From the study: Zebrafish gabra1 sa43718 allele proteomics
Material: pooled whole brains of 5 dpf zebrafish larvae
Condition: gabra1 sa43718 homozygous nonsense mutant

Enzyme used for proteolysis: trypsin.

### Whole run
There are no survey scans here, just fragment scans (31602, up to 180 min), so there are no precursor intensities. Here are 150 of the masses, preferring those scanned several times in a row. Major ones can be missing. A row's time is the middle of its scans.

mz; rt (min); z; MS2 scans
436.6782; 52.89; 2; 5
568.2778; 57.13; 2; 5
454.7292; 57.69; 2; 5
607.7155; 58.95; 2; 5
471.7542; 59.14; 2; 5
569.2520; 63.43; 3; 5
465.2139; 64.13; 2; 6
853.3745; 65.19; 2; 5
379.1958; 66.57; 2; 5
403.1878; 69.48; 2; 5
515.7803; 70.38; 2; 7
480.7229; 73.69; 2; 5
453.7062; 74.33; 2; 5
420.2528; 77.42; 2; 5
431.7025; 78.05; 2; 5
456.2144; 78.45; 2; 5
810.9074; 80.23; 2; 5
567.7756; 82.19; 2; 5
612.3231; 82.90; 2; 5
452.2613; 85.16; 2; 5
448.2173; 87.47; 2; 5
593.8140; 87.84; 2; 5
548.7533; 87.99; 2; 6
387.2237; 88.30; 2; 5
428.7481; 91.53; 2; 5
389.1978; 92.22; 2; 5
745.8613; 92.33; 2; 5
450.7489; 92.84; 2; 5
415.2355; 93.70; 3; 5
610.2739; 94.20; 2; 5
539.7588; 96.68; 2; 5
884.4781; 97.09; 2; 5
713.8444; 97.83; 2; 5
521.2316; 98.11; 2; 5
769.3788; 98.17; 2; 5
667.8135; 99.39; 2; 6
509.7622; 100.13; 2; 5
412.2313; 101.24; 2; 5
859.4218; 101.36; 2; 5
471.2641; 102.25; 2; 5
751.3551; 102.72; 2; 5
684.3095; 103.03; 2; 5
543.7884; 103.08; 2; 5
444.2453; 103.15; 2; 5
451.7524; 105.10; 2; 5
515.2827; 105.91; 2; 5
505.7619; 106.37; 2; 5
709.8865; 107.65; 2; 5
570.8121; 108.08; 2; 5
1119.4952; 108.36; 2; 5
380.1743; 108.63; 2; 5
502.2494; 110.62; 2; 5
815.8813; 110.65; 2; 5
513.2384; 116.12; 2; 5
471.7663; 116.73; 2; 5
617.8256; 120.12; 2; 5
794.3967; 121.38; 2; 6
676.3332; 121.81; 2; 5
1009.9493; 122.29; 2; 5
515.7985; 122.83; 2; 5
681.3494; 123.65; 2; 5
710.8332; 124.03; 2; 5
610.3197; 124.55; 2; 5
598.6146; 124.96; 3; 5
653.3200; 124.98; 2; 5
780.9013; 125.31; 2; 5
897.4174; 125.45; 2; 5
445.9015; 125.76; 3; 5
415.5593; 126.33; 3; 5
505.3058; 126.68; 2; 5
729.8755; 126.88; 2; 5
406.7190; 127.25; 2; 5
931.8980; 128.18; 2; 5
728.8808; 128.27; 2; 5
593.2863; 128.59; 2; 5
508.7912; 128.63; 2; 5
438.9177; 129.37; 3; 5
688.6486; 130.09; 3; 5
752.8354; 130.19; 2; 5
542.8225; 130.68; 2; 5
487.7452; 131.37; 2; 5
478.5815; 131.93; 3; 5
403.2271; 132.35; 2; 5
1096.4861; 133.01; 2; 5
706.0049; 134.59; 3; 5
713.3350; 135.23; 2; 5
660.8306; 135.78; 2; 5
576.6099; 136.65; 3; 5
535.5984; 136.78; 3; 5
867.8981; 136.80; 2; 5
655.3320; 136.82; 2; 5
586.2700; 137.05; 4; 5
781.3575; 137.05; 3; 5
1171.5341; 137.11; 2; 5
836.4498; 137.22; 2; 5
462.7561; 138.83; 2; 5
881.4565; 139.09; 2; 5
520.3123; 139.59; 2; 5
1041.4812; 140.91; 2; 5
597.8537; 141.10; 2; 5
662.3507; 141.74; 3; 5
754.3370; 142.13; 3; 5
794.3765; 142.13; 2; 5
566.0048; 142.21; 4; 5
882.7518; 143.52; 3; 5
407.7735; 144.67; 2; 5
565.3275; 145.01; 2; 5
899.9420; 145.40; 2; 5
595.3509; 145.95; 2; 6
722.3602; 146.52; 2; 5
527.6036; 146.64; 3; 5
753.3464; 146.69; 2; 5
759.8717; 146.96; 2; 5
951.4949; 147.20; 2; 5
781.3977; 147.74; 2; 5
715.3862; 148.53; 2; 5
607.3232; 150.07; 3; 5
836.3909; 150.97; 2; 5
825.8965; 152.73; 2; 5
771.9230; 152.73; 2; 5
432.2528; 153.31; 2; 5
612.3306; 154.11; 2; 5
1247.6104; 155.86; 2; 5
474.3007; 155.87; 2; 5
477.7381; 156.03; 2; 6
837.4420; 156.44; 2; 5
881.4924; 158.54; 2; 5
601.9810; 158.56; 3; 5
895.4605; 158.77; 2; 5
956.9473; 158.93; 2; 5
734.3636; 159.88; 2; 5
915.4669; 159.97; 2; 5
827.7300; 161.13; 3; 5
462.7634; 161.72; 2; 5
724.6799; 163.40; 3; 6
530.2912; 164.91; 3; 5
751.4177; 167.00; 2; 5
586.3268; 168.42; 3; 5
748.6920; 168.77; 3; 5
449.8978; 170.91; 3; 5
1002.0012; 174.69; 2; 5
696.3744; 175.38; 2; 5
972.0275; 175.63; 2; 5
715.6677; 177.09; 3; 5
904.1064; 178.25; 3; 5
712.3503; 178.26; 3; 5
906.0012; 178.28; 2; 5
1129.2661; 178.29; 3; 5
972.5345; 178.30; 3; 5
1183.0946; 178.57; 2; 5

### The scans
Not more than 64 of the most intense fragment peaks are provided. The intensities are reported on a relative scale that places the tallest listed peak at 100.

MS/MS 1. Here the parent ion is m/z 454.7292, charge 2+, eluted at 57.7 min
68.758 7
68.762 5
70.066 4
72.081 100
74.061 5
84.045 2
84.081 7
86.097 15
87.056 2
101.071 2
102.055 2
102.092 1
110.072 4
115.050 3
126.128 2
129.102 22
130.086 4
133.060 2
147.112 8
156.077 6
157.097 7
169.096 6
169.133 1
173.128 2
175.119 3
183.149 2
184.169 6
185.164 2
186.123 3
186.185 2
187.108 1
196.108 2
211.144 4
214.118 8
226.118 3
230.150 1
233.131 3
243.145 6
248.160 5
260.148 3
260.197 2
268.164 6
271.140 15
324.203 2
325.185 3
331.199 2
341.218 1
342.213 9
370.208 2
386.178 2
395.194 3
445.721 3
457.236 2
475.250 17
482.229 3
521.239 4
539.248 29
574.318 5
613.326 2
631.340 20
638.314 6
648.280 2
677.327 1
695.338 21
Top hit: GGVGVGSM[Oxidation]TK
Certainty: 99%
Ions assigned:
72.081: imm V
74.061: imm T
84.081: imm K-NH3
87.056: a2
115.050: b2
129.102: y1-H2O
130.086: y1-NH3
147.112: y1
157.097: GV internal
186.123: a3
196.108: b3-H2O
214.118: b3
230.150: y2-H2O
243.145: a4
248.160: y2
271.140: b4
331.199: y3-CH4SO
342.213: a5
370.208: b5
395.194: y3
445.721: precursor-H2O²⁺
475.250: y5-CH4SO
482.229: y4
521.239: y5-H2O
539.248: y5
574.318: y6-CH4SO
631.340: y7-CH4SO
638.314: y6
677.327: y7-H2O
695.338: y7

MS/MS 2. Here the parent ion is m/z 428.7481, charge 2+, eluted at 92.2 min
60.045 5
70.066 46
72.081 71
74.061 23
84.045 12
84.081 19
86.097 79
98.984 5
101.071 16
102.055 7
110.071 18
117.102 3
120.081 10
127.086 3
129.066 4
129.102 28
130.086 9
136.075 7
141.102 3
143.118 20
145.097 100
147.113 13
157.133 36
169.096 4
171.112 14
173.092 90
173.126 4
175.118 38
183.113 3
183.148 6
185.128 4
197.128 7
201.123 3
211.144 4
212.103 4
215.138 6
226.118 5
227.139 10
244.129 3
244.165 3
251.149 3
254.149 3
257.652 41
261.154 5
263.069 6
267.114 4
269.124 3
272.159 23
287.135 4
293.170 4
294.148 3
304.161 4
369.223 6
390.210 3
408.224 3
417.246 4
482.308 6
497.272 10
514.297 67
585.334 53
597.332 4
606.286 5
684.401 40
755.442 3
Top hit: TAVAPIER
Certainty: 99%
Ions assigned:
70.066: imm P
72.081: imm V
74.061: a1
84.045: imm E-H2O
86.097: imm L/I
102.055: imm E
141.102: AP-CO internal
143.118: AV-CO internal
145.097: a2
169.096: AP internal
171.112: AV internal
173.092: b2
175.118: y1
183.148: PI-CO internal
211.144: PI internal
244.165: a3
254.149: b3-H2O
257.652: y4²⁺
272.159: b3
287.135: y2-NH3
293.170: y5²⁺
304.161: y2
417.246: y3
497.272: y4-NH3
514.297: y4
585.334: y5
684.401: y6
755.442: y7

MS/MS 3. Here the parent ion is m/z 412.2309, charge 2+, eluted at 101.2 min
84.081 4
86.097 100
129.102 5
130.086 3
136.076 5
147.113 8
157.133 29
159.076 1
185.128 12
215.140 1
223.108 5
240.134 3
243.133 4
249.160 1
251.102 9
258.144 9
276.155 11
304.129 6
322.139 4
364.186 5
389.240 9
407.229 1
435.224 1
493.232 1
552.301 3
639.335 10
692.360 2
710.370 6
Top hit: LASYLEK
Certainty: 80%
Next best: LASYIEK (20%)
Ions assigned (first sequence):
84.081: imm K-NH3
86.097: imm L/I
129.102: y1-H2O
130.086: y1-NH3
136.076: imm Y
147.113: y1
157.133: a2
159.076: AS internal
185.128: b2
215.140: LE-CO internal
223.108: SY-CO internal
243.133: LE internal
251.102: SY internal
258.144: y2-H2O
276.155: y2
304.129: ASY-H2O internal
322.139: ASY internal
364.186: SYL internal
389.240: y3
407.229: a4
435.224: b4
493.232: SYLE internal
552.301: y4
639.335: y5
692.360: y6-H2O
710.370: y6

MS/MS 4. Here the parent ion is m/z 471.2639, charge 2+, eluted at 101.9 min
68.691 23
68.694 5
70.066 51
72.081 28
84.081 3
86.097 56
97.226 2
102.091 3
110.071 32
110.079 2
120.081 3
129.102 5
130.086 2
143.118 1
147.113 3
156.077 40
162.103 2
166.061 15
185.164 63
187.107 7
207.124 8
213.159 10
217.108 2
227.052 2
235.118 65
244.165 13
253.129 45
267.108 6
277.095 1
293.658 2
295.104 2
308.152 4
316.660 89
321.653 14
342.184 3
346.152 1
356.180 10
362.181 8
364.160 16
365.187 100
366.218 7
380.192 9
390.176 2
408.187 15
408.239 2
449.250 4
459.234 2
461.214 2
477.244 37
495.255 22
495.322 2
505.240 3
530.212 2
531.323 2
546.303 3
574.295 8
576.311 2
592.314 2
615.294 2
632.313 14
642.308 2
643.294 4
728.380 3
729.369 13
Top hit: LVPHELPH
Certainty: 99%
Ions assigned:
70.066: imm P
72.081: imm V
86.097: imm L/I
110.071: imm H
156.077: y1
185.164: a2
213.159: b2
235.118: y2-H2O
253.129: y2
267.108: HE internal
316.660: y5²⁺
346.152: PHE-H2O internal
356.180: y6-H2O²⁺
362.181: HEL-H2O internal
364.160: PHE internal
365.187: y6²⁺
380.192: HEL internal
477.244: y4-H2O
495.255: y4
574.295: PHELP internal
576.311: b5
632.313: y5
729.369: y6

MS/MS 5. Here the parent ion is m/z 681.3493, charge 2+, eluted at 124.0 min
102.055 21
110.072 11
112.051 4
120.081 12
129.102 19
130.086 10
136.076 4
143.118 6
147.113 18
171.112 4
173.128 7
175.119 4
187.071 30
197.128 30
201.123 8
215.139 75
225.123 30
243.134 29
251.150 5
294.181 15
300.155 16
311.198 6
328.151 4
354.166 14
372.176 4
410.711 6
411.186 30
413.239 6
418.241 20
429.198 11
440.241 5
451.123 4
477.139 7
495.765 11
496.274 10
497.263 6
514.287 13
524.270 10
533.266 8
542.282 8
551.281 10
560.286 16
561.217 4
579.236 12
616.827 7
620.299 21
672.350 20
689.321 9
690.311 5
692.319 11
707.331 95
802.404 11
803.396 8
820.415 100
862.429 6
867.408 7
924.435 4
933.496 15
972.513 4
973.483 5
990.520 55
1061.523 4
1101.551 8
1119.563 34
Top hit: ELEGLLSSDRDK
Certainty: 99%
Ions assigned:
102.055: a1
129.102: y1-H2O
130.086: y1-NH3
143.118: GL-CO internal
147.113: y1
171.112: GL internal
173.128: LS-CO internal
187.071: EG internal
201.123: LS internal
215.139: a2
225.123: b2-H2O
243.134: b2
300.155: LEG internal
354.166: y6²⁺
372.176: b3
410.711: y7²⁺
411.186: b4-H2O
413.239: LEGL internal
418.241: y3
429.198: b4
495.765: y9²⁺
514.287: a5
524.270: b5-H2O
533.266: y4
542.282: b5
551.281: y10-H2O²⁺
560.286: y10²⁺
616.827: y11²⁺
620.299: y5
689.321: y6-H2O
707.331: y6
802.404: y7-H2O
803.396: y7-NH3
820.415: y7
933.496: y8
972.513: y9-H2O
990.520: y9
1101.551: y10-H2O
1119.563: y10

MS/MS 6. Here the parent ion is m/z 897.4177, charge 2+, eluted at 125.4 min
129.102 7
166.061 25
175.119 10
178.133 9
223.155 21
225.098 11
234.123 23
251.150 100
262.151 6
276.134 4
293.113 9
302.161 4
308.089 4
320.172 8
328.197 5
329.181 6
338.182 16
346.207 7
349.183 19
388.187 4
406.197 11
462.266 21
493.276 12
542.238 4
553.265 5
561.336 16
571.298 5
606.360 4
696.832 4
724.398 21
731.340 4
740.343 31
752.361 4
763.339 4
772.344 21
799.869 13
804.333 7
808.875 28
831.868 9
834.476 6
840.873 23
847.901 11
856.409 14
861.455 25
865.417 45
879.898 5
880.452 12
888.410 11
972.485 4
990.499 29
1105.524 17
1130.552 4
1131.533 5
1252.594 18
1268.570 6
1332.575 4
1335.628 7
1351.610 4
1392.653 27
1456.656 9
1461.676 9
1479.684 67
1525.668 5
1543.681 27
Top hit: LHSGM[Oxidation]FDEHYVLSSR
Certainty: 99%
Ions assigned:
175.119: y1
223.155: a2
225.098: HS internal
251.150: b2
262.151: y2
320.172: b3-H2O
338.182: b3
349.183: y3
462.266: y4
542.238: b5
553.265: y9²⁺
561.336: y5
724.398: y6
740.343: y13-CH4SO²⁺
763.339: y13-H2O²⁺
772.344: y13²⁺
804.333: b7
808.875: y14-CH4SO²⁺
831.868: y14-H2O²⁺
840.873: y14²⁺
861.455: y7
865.417: precursor-CH4SO²⁺
888.410: precursor-H2O²⁺
972.485: y8-H2O
990.499: y8
1105.524: y9
1252.594: y10
1268.570: b11-CH4SO
1332.575: b11
1335.628: y11-CH4SO
1392.653: y12-CH4SO
1456.656: y12
1479.684: y13-CH4SO
1525.668: y13-H2O
1543.681: y13

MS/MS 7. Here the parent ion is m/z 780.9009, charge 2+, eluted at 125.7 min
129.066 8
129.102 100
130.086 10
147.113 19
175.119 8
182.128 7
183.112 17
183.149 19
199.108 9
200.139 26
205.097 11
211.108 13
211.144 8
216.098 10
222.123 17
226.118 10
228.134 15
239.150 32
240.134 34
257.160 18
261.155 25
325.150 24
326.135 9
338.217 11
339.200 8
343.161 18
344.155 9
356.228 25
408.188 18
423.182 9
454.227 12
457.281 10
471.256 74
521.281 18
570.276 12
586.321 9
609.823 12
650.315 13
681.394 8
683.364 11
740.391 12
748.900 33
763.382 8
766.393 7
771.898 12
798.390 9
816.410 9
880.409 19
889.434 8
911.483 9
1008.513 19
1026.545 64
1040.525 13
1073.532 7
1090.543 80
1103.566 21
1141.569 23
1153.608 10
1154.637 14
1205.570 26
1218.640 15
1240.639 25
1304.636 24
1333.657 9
Top hit: KQVDPLTEELM[Oxidation]NK
Certainty: 99%
Ions assigned:
129.102: y1-H2O
130.086: y1-NH3
147.113: y1
183.149: PL-CO internal
200.139: QV-CO internal
211.144: PL internal
228.134: QV internal
239.150: b2-H2O
240.134: b2-NH3
257.160: b2
261.155: y2
338.217: b3-H2O
339.200: b3-NH3
343.161: QVD internal
356.228: b3
408.188: y3
454.227: b4-NH3
471.256: b4
570.276: PLTEE internal
586.321: y5-CH4SO
650.315: y5
681.394: b6
683.364: PLTEEL internal
748.900: precursor-CH4SO²⁺
771.898: precursor-H2O²⁺
816.410: y7-CH4SO
880.409: y7
911.483: b8
1026.545: y9-CH4SO
1040.525: b9
1090.543: y9
1141.569: y10-CH4SO
1153.608: b10
1205.570: y10
1240.639: y11-CH4SO
1304.636: y11

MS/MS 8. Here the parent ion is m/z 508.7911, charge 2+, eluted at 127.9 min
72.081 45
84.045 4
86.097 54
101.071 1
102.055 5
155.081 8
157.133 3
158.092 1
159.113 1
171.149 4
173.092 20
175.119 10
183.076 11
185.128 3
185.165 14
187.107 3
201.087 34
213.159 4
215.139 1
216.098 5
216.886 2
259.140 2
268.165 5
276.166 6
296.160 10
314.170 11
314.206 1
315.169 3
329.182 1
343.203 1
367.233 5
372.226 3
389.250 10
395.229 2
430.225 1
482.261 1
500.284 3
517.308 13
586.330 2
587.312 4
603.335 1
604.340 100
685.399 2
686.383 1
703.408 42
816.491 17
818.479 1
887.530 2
Top hit: EALVSQLTR
Certainty: 99%
Ions assigned:
72.081: imm V
84.045: imm E-H2O
86.097: imm L/I
101.071: imm Q
102.055: a1
157.133: AL-CO internal
158.092: y1-NH3
159.113: VS-CO internal
173.092: a2
175.119: y1
183.076: b2-H2O
185.128: AL internal
185.165: LV-CO internal
187.107: VS internal
201.087: b2
213.159: LV internal
215.139: LT internal
216.098: SQ internal
259.140: y2-NH3
276.166: y2
296.160: b3-H2O
314.170: b3
329.182: SQL internal
343.203: y6-H2O²⁺
372.226: y3-NH3
389.250: y3
395.229: b4-H2O
482.261: b5-H2O
517.308: y4
586.330: y5-H2O
587.312: y5-NH3
604.340: y5
685.399: y6-H2O
686.383: y6-NH3
703.408: y6
816.491: y7
887.530: y8

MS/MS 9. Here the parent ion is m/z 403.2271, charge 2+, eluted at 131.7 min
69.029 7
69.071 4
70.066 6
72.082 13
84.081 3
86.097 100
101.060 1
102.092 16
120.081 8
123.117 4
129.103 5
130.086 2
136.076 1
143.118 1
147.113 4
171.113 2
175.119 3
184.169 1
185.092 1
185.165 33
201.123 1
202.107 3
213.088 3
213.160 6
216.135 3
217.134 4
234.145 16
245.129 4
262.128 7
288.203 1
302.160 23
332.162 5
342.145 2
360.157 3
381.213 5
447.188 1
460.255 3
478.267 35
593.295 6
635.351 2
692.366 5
Top hit: IVDPFSK
Certainty: 99%
Ions assigned:
70.066: imm P
72.082: imm V
84.081: imm K-NH3
86.097: imm L/I
120.081: imm F
129.103: y1-H2O
130.086: y1-NH3
147.113: y1
185.092: DP-CO internal
185.165: a2
213.088: DP internal
213.160: b2
216.135: y2-H2O
217.134: PF-CO internal
234.145: y2
245.129: PF internal
332.162: PFS internal
360.157: DPF internal
381.213: y3
447.188: DPFS internal
460.255: y4-H2O
478.267: y4
593.295: y5
692.366: y6

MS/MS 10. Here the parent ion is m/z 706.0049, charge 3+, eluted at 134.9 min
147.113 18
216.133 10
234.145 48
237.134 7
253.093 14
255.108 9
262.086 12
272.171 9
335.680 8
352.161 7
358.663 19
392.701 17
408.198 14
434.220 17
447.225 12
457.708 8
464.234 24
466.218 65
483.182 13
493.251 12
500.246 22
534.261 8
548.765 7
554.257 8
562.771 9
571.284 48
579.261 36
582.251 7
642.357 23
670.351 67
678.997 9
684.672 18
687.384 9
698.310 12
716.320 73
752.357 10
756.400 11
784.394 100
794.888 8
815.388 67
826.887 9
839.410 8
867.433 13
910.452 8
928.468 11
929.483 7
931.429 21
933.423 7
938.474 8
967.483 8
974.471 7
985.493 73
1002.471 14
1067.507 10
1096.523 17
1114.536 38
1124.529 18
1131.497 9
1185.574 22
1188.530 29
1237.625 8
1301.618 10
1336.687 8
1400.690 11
Top hit: DRVEAVNM[Oxidation]AEGIVHDTESK
Certainty: 99%
Ions assigned:
147.113: y1
216.133: y2-H2O
234.145: y2
237.134: VH internal
253.093: HD internal
255.108: b2-NH3
262.086: NM[Oxidation] internal
335.680: b6²⁺
352.161: VHD internal
358.663: y6²⁺
392.701: b7²⁺
408.198: y7²⁺
457.708: b8-NH3²⁺
464.234: y4
466.218: b8²⁺
483.182: HDTE internal
493.251: y9²⁺
500.246: b4
548.765: y10-H2O²⁺
554.257: b5-NH3
571.284: b5
579.261: y5
642.357: a6
670.351: b6
684.672: precursor-CH4SO³⁺
698.310: y6-H2O
716.320: y6
756.400: a7
784.394: b7
815.388: y7
826.887: b15²⁺
867.433: b8-CH4SO
928.468: y8
931.429: b8
933.423: b17-NH3²⁺
938.474: b9-CH4SO
967.483: y9-H2O
974.471: a9
985.493: y9
1002.471: b9
1067.507: b10-CH4SO
1096.523: y10-H2O
1114.536: y10
1124.529: b11-CH4SO
1185.574: y11
1188.530: b11
1301.618: b12
1336.687: b13-CH4SO
1400.690: b13

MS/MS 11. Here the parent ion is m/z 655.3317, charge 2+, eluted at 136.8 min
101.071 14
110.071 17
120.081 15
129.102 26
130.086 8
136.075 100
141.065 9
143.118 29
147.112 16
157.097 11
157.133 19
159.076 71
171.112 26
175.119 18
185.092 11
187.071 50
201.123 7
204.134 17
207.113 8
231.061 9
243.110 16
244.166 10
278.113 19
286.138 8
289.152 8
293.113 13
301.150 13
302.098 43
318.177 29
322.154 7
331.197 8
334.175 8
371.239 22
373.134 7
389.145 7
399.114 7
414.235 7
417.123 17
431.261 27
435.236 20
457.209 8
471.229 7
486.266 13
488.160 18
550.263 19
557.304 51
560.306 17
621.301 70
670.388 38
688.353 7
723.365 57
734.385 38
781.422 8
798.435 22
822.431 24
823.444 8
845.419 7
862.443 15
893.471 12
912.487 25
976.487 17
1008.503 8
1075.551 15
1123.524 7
Top hit: VAYNQIADIM[Oxidation]R
Certainty: 99%
Ions assigned:
101.071: imm Q
136.075: imm Y
143.118: a2
171.112: b2
175.119: y1
322.154: y2
334.175: b3
371.239: y3-CH4SO
435.236: y3
486.266: y4-CH4SO
550.263: y4
557.304: y5-CH4SO
621.301: y5
670.388: y6-CH4SO
734.385: y6
845.419: y7-NH3
862.443: y7
912.487: y8-CH4SO
976.487: y8
1075.551: y9-CH4SO
Another precursor seems to contribute: DADDAVYELNGK, 2+, precursor 655.30. Ions: y1 147.112, b2 187.071, y2 204.134, b3 302.098, y3 318.177, b4 417.123, y4 431.261, b5 488.160, y5 560.306, y6 723.365, y7 822.431, y8 893.471, y9 1008.503, y10 1123.524

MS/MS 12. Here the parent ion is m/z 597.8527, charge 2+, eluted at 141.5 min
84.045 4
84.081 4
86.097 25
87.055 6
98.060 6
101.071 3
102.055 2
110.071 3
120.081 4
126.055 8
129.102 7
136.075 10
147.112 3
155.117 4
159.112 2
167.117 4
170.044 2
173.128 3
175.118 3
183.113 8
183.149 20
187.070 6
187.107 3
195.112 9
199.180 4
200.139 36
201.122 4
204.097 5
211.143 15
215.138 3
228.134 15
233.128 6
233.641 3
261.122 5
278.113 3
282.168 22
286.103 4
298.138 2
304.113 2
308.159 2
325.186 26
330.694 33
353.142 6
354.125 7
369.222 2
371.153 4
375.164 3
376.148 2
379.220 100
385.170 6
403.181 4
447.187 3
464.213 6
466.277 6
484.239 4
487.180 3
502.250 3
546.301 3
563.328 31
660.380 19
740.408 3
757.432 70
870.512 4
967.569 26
Top hit: NLPLPPPPPPR
Certainty: 99%
Ions assigned:
86.097: imm L/I
87.055: a1
167.117: PP-CO internal
175.118: y1
183.149: LP-CO internal
195.112: PP internal
200.139: a2
211.143: LP internal
228.134: b2
282.168: y5²⁺
308.159: b3-NH3
325.186: b3
330.694: y6²⁺
369.222: y3
379.220: y7²⁺
466.277: y4
546.301: y5-NH3
563.328: y5
660.380: y6
740.408: y7-NH3
757.432: y7
870.512: y8
967.569: y9

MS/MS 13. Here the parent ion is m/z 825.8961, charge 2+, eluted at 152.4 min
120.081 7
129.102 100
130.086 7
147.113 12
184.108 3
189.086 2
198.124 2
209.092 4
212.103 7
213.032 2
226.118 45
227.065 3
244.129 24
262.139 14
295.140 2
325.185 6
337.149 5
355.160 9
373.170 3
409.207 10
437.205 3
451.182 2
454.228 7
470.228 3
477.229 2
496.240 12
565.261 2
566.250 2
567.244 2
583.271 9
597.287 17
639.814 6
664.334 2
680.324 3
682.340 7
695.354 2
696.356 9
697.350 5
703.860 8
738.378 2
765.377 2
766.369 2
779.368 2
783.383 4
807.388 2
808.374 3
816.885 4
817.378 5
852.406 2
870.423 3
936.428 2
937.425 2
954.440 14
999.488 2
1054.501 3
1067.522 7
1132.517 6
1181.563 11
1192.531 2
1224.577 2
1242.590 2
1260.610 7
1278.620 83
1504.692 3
Top hit: [Acetyl]-SDKPNLEEVTSFDK
Certainty: 99%
Ions assigned:
120.081: imm F
129.102: y1-H2O
130.086: y1-NH3
147.113: y1
184.108: PN-CO internal
189.086: TS internal
212.103: PN internal
227.065: b2-H2O
244.129: y2-H2O
262.139: y2
325.185: PNL internal
355.160: b3-H2O
373.170: b3
409.207: y3
451.182: TSFD internal
454.228: PNLE internal
470.228: b4
496.240: y4
566.250: b5-H2O
567.244: b5-NH3
583.271: PNLEE internal
597.287: y5
639.814: y11²⁺
680.324: b6-NH3
682.340: PNLEEV internal
695.354: y12-NH3²⁺
696.356: y6
697.350: b6
703.860: y12²⁺
807.388: y7-H2O
816.885: precursor-H2O²⁺
817.378: precursor-NH3²⁺
936.428: y8-H2O
937.425: b8-H2O
954.440: y8
1054.501: b9
1067.522: y9
1181.563: y10
1224.577: b11-H2O
1242.590: b11
1260.610: y11-H2O
1278.620: y11

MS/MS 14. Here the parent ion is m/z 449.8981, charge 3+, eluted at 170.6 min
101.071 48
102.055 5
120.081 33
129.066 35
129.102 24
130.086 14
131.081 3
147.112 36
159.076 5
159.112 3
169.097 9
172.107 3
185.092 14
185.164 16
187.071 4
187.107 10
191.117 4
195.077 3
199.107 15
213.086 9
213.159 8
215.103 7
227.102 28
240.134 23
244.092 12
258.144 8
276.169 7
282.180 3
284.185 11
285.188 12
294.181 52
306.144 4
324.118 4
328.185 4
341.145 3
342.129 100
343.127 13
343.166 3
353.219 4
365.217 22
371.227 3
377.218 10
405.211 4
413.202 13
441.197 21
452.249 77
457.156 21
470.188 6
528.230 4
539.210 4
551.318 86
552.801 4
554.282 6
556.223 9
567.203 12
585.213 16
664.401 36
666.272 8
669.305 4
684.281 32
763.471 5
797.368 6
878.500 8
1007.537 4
Top hit: GADPEDVIVSAFK
Certainty: 99%
Ions assigned:
101.071: a2
102.055: imm E
120.081: imm F
129.066: b2
129.102: y1-H2O
130.086: y1-NH3
131.081: SA-CO internal
147.112: y1
159.076: SA internal
159.112: VS-CO internal
169.097: VS-H2O internal
185.092: DP-CO internal
185.164: VI-CO internal
187.071: AD internal
187.107: VS internal
199.107: PE-CO internal
213.086: DP internal
213.159: VI internal
215.103: DV internal
227.102: PE internal
240.134: VSA-H2O internal
244.092: b3
258.144: VSA internal
276.169: y2-H2O
294.181: y2
306.144: SAF internal
324.118: DPE-H2O internal
328.185: DVI internal
341.145: b4
342.129: DPE internal
365.217: y3
371.227: IVSA internal
405.211: VSAF internal
441.197: PEDV internal
452.249: y4
457.156: DPED internal
470.188: b5
551.318: y5
552.801: y10²⁺
554.282: PEDVI internal
567.203: b6-H2O
585.213: b6
664.401: y6
666.272: b7-H2O
684.281: b7
763.471: y7
797.368: b8
878.500: y8
1007.537: y9

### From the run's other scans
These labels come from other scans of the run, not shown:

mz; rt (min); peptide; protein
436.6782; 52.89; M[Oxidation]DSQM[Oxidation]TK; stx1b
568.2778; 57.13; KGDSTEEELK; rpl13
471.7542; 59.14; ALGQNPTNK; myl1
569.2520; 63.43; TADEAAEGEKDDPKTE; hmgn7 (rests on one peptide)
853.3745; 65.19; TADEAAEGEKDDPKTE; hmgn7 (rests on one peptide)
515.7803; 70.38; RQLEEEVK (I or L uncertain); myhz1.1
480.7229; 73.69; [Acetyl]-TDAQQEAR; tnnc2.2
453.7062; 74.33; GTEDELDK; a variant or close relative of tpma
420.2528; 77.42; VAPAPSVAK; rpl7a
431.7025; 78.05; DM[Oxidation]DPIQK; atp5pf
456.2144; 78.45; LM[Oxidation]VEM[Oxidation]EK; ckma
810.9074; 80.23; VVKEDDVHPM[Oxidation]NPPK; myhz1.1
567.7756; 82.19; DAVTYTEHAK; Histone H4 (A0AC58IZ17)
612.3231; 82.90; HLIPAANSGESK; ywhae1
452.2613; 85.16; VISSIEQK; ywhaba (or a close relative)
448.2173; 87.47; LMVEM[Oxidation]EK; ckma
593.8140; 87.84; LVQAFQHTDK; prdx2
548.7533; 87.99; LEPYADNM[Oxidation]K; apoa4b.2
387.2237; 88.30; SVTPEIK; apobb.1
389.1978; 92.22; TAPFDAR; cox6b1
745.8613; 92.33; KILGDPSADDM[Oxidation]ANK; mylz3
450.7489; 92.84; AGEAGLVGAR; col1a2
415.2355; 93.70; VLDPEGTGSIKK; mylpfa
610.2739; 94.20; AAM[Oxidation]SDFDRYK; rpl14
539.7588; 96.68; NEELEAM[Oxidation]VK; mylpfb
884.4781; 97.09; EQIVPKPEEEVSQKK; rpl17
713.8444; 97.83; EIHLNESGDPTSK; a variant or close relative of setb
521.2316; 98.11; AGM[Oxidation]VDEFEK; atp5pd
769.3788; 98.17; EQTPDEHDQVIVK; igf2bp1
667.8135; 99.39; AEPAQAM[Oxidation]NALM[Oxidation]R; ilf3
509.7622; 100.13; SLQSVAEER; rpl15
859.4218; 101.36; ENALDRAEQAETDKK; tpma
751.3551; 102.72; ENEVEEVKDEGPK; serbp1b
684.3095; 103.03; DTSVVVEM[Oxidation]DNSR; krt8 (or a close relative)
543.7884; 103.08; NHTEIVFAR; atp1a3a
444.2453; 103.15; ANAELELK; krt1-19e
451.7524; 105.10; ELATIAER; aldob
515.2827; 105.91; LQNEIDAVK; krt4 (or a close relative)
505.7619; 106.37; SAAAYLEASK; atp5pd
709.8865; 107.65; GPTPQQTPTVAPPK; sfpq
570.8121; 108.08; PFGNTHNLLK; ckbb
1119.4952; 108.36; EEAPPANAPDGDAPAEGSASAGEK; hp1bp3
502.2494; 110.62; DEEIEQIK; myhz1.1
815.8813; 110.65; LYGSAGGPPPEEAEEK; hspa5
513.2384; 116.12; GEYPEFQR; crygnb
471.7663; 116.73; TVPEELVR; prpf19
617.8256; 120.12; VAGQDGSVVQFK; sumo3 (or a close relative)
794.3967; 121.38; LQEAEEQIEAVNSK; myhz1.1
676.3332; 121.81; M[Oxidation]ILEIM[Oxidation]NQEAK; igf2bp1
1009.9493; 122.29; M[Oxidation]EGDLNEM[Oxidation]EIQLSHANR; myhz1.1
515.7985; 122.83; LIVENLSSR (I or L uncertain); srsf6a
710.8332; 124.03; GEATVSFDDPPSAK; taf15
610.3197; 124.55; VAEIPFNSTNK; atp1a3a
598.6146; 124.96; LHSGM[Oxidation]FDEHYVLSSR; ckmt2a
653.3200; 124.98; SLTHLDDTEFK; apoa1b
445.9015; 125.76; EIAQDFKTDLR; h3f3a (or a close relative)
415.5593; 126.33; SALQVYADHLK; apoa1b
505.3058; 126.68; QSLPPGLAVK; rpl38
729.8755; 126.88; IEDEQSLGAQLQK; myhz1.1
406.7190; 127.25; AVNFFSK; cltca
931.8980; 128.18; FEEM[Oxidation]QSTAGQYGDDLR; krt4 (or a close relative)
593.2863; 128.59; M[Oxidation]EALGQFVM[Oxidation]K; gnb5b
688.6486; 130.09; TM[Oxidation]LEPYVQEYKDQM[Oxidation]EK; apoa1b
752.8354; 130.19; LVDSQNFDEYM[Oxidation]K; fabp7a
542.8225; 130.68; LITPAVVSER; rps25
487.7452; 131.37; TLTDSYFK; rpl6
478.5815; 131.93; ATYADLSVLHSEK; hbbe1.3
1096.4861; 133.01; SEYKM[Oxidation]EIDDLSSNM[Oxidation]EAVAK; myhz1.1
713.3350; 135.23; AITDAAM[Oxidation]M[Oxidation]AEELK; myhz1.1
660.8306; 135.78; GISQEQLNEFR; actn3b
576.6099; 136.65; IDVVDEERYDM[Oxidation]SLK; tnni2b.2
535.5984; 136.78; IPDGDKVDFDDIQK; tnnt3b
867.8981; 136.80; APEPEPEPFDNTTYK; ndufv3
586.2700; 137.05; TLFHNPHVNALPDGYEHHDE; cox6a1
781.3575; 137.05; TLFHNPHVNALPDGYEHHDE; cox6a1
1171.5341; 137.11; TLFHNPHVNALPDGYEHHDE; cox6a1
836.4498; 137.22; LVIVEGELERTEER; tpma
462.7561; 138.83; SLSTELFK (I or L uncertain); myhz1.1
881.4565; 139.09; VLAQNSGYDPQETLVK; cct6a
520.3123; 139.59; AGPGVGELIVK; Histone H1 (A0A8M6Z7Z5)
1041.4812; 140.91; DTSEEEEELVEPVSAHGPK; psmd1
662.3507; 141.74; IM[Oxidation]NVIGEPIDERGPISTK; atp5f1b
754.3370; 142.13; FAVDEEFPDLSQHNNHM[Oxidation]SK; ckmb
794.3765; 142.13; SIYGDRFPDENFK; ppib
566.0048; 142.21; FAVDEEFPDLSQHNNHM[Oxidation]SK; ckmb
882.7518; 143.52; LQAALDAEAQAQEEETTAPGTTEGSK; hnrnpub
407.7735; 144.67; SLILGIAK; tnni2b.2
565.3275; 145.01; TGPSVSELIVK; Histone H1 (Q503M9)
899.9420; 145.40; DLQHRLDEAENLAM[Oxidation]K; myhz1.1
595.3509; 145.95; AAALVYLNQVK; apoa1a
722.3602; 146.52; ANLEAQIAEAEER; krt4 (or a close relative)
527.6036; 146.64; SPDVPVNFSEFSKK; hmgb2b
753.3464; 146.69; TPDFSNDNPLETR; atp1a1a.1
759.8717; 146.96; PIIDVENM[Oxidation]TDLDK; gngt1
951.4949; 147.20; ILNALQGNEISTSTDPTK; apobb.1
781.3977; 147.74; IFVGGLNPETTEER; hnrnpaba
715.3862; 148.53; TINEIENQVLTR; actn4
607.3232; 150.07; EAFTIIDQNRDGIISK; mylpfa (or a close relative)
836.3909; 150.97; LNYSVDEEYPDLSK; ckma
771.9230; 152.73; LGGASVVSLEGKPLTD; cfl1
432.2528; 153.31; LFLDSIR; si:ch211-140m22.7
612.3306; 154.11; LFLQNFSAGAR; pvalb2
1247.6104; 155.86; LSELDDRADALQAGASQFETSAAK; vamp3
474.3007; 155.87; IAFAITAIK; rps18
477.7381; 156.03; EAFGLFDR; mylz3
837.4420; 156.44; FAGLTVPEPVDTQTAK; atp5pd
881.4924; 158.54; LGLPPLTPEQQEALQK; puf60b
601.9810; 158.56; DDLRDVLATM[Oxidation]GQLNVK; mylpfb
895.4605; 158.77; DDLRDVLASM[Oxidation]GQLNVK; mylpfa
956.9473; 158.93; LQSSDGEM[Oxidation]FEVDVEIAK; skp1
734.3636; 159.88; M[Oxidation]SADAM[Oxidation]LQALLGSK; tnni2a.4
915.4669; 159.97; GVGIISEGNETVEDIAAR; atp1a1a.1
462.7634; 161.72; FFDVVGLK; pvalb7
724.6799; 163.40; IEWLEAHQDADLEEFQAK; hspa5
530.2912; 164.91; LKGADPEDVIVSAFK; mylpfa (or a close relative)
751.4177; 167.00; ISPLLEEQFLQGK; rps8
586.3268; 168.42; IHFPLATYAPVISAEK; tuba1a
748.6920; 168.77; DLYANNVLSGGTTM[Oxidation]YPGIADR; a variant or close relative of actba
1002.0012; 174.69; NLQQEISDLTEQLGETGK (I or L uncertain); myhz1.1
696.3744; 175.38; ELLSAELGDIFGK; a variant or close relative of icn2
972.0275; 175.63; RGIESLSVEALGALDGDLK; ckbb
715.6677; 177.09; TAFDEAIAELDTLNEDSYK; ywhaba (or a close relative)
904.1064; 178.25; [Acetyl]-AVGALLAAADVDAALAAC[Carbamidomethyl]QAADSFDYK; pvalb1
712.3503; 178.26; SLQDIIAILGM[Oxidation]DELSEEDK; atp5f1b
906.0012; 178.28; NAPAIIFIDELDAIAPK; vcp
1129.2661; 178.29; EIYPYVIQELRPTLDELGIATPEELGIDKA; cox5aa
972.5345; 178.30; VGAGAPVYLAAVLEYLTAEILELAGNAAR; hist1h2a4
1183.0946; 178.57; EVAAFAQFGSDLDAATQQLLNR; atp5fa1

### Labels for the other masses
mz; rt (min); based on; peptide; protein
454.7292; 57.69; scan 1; GGVGVGSM[Oxidation]TK; rps19
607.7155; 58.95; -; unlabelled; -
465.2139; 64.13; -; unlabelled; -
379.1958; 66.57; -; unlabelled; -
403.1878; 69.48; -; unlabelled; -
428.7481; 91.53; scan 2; TAVAPIER; slc25a5
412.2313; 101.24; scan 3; LASYLEK (I or L uncertain); cyt1
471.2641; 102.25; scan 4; LVPHELPH; cox5ba
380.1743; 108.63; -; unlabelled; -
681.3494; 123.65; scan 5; ELEGLLSSDRDK; lmnb2
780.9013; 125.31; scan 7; KQVDPLTEELM[Oxidation]NK; apoa4b.2
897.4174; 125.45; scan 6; LHSGM[Oxidation]FDEHYVLSSR; ckmt2a
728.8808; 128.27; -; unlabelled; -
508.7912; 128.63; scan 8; EALVSQLTR; myhz1.1
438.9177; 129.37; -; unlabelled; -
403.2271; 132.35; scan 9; IVDPFSK; rps3a
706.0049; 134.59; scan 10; DRVEAVNM[Oxidation]AEGIVHDTESK; hspa9
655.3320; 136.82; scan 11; VAYNQIADIM[Oxidation]R; myl1
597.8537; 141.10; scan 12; NLPLPPPPPPR; hnrpkl
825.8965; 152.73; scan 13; [Acetyl]-SDKPNLEEVTSFDK; tmsb4x
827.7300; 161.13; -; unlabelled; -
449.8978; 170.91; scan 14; GADPEDVIVSAFK; mylpfa (or a close relative)

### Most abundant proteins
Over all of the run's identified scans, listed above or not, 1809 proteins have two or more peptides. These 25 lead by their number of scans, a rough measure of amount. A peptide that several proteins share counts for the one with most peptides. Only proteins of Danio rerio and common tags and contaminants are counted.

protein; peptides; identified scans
Myosin, heavy polypeptide 1.1, skeletal muscle (myhz1.1, B8A568); 206; 855
Actin, cytoplasmic 1 (actba, Q7ZVI7); 51; 424
Titin isoform X1 (ttn.1, A0AC58GHJ4); 232; 384
Apolipoprotein A-Ib (apoa1b, A0A0R4IKF0); 20; 350
Tropomyosin alpha-1 chain (tpma, P13104); 50; 287
Spectrin alpha chain, non-erythrocytic 1 (sptan1, A0A8M9PQF2); 119; 277
Myosin regulatory light chain 2, skeletal muscle isoform A (mylpfa, O93409); 24; 270
Keratin 4 (krt4, F1QK60); 33; 254
Heat shock cognate 71 kDa protein (hspa8, Q90473); 39; 241
Titin isoform X1 (ttn.2, A0AC58GHF7); 151; 237
Type I cytokeratin (cyt1, Q9PWD8); 64; 223
Histone cluster 1 H2A family member 4 (hist1h2a4, A0AC58IZF0); 18; 211
Tubulin alpha chain (tuba1a, Q6NWK7); 47; 210
Apolipoprotein Bb, tandem duplicate 1 isoform X1 (apobb.1, A0A8M2B7H0); 95; 206
Tubulin beta chain (tubb4b, Q6P5M9); 45; 206
Sodium/potassium-transporting ATPase subunit alpha (atp1a1a.1, Q9DGL6); 63; 195
ATP synthase subunit beta (atp5f1b, A8WGC6); 26; 178
Calcium-transporting ATPase (atp2a1, Q642Z0); 53; 175
Keratin, type II cytoskeletal 8 (krt8, Q6NWF6); 35; 165
ATP synthase subunit alpha (atp5fa1, Q08BA1); 29; 146
Apolipoprotein A-Ia (apoa1a, O42363); 23; 146
Parvalbumin-2 (pvalb2, Q9I8V0); 14; 132
Spectrin beta chain (sptbn2, F1QXB0); 60; 123
creatine kinase (ckbb, Q8AY63); 18; 123
Apolipoprotein A-IV b, tandem duplicate 2 isoform X1 (apoa4b.2, A0AC58HH79); 27; 122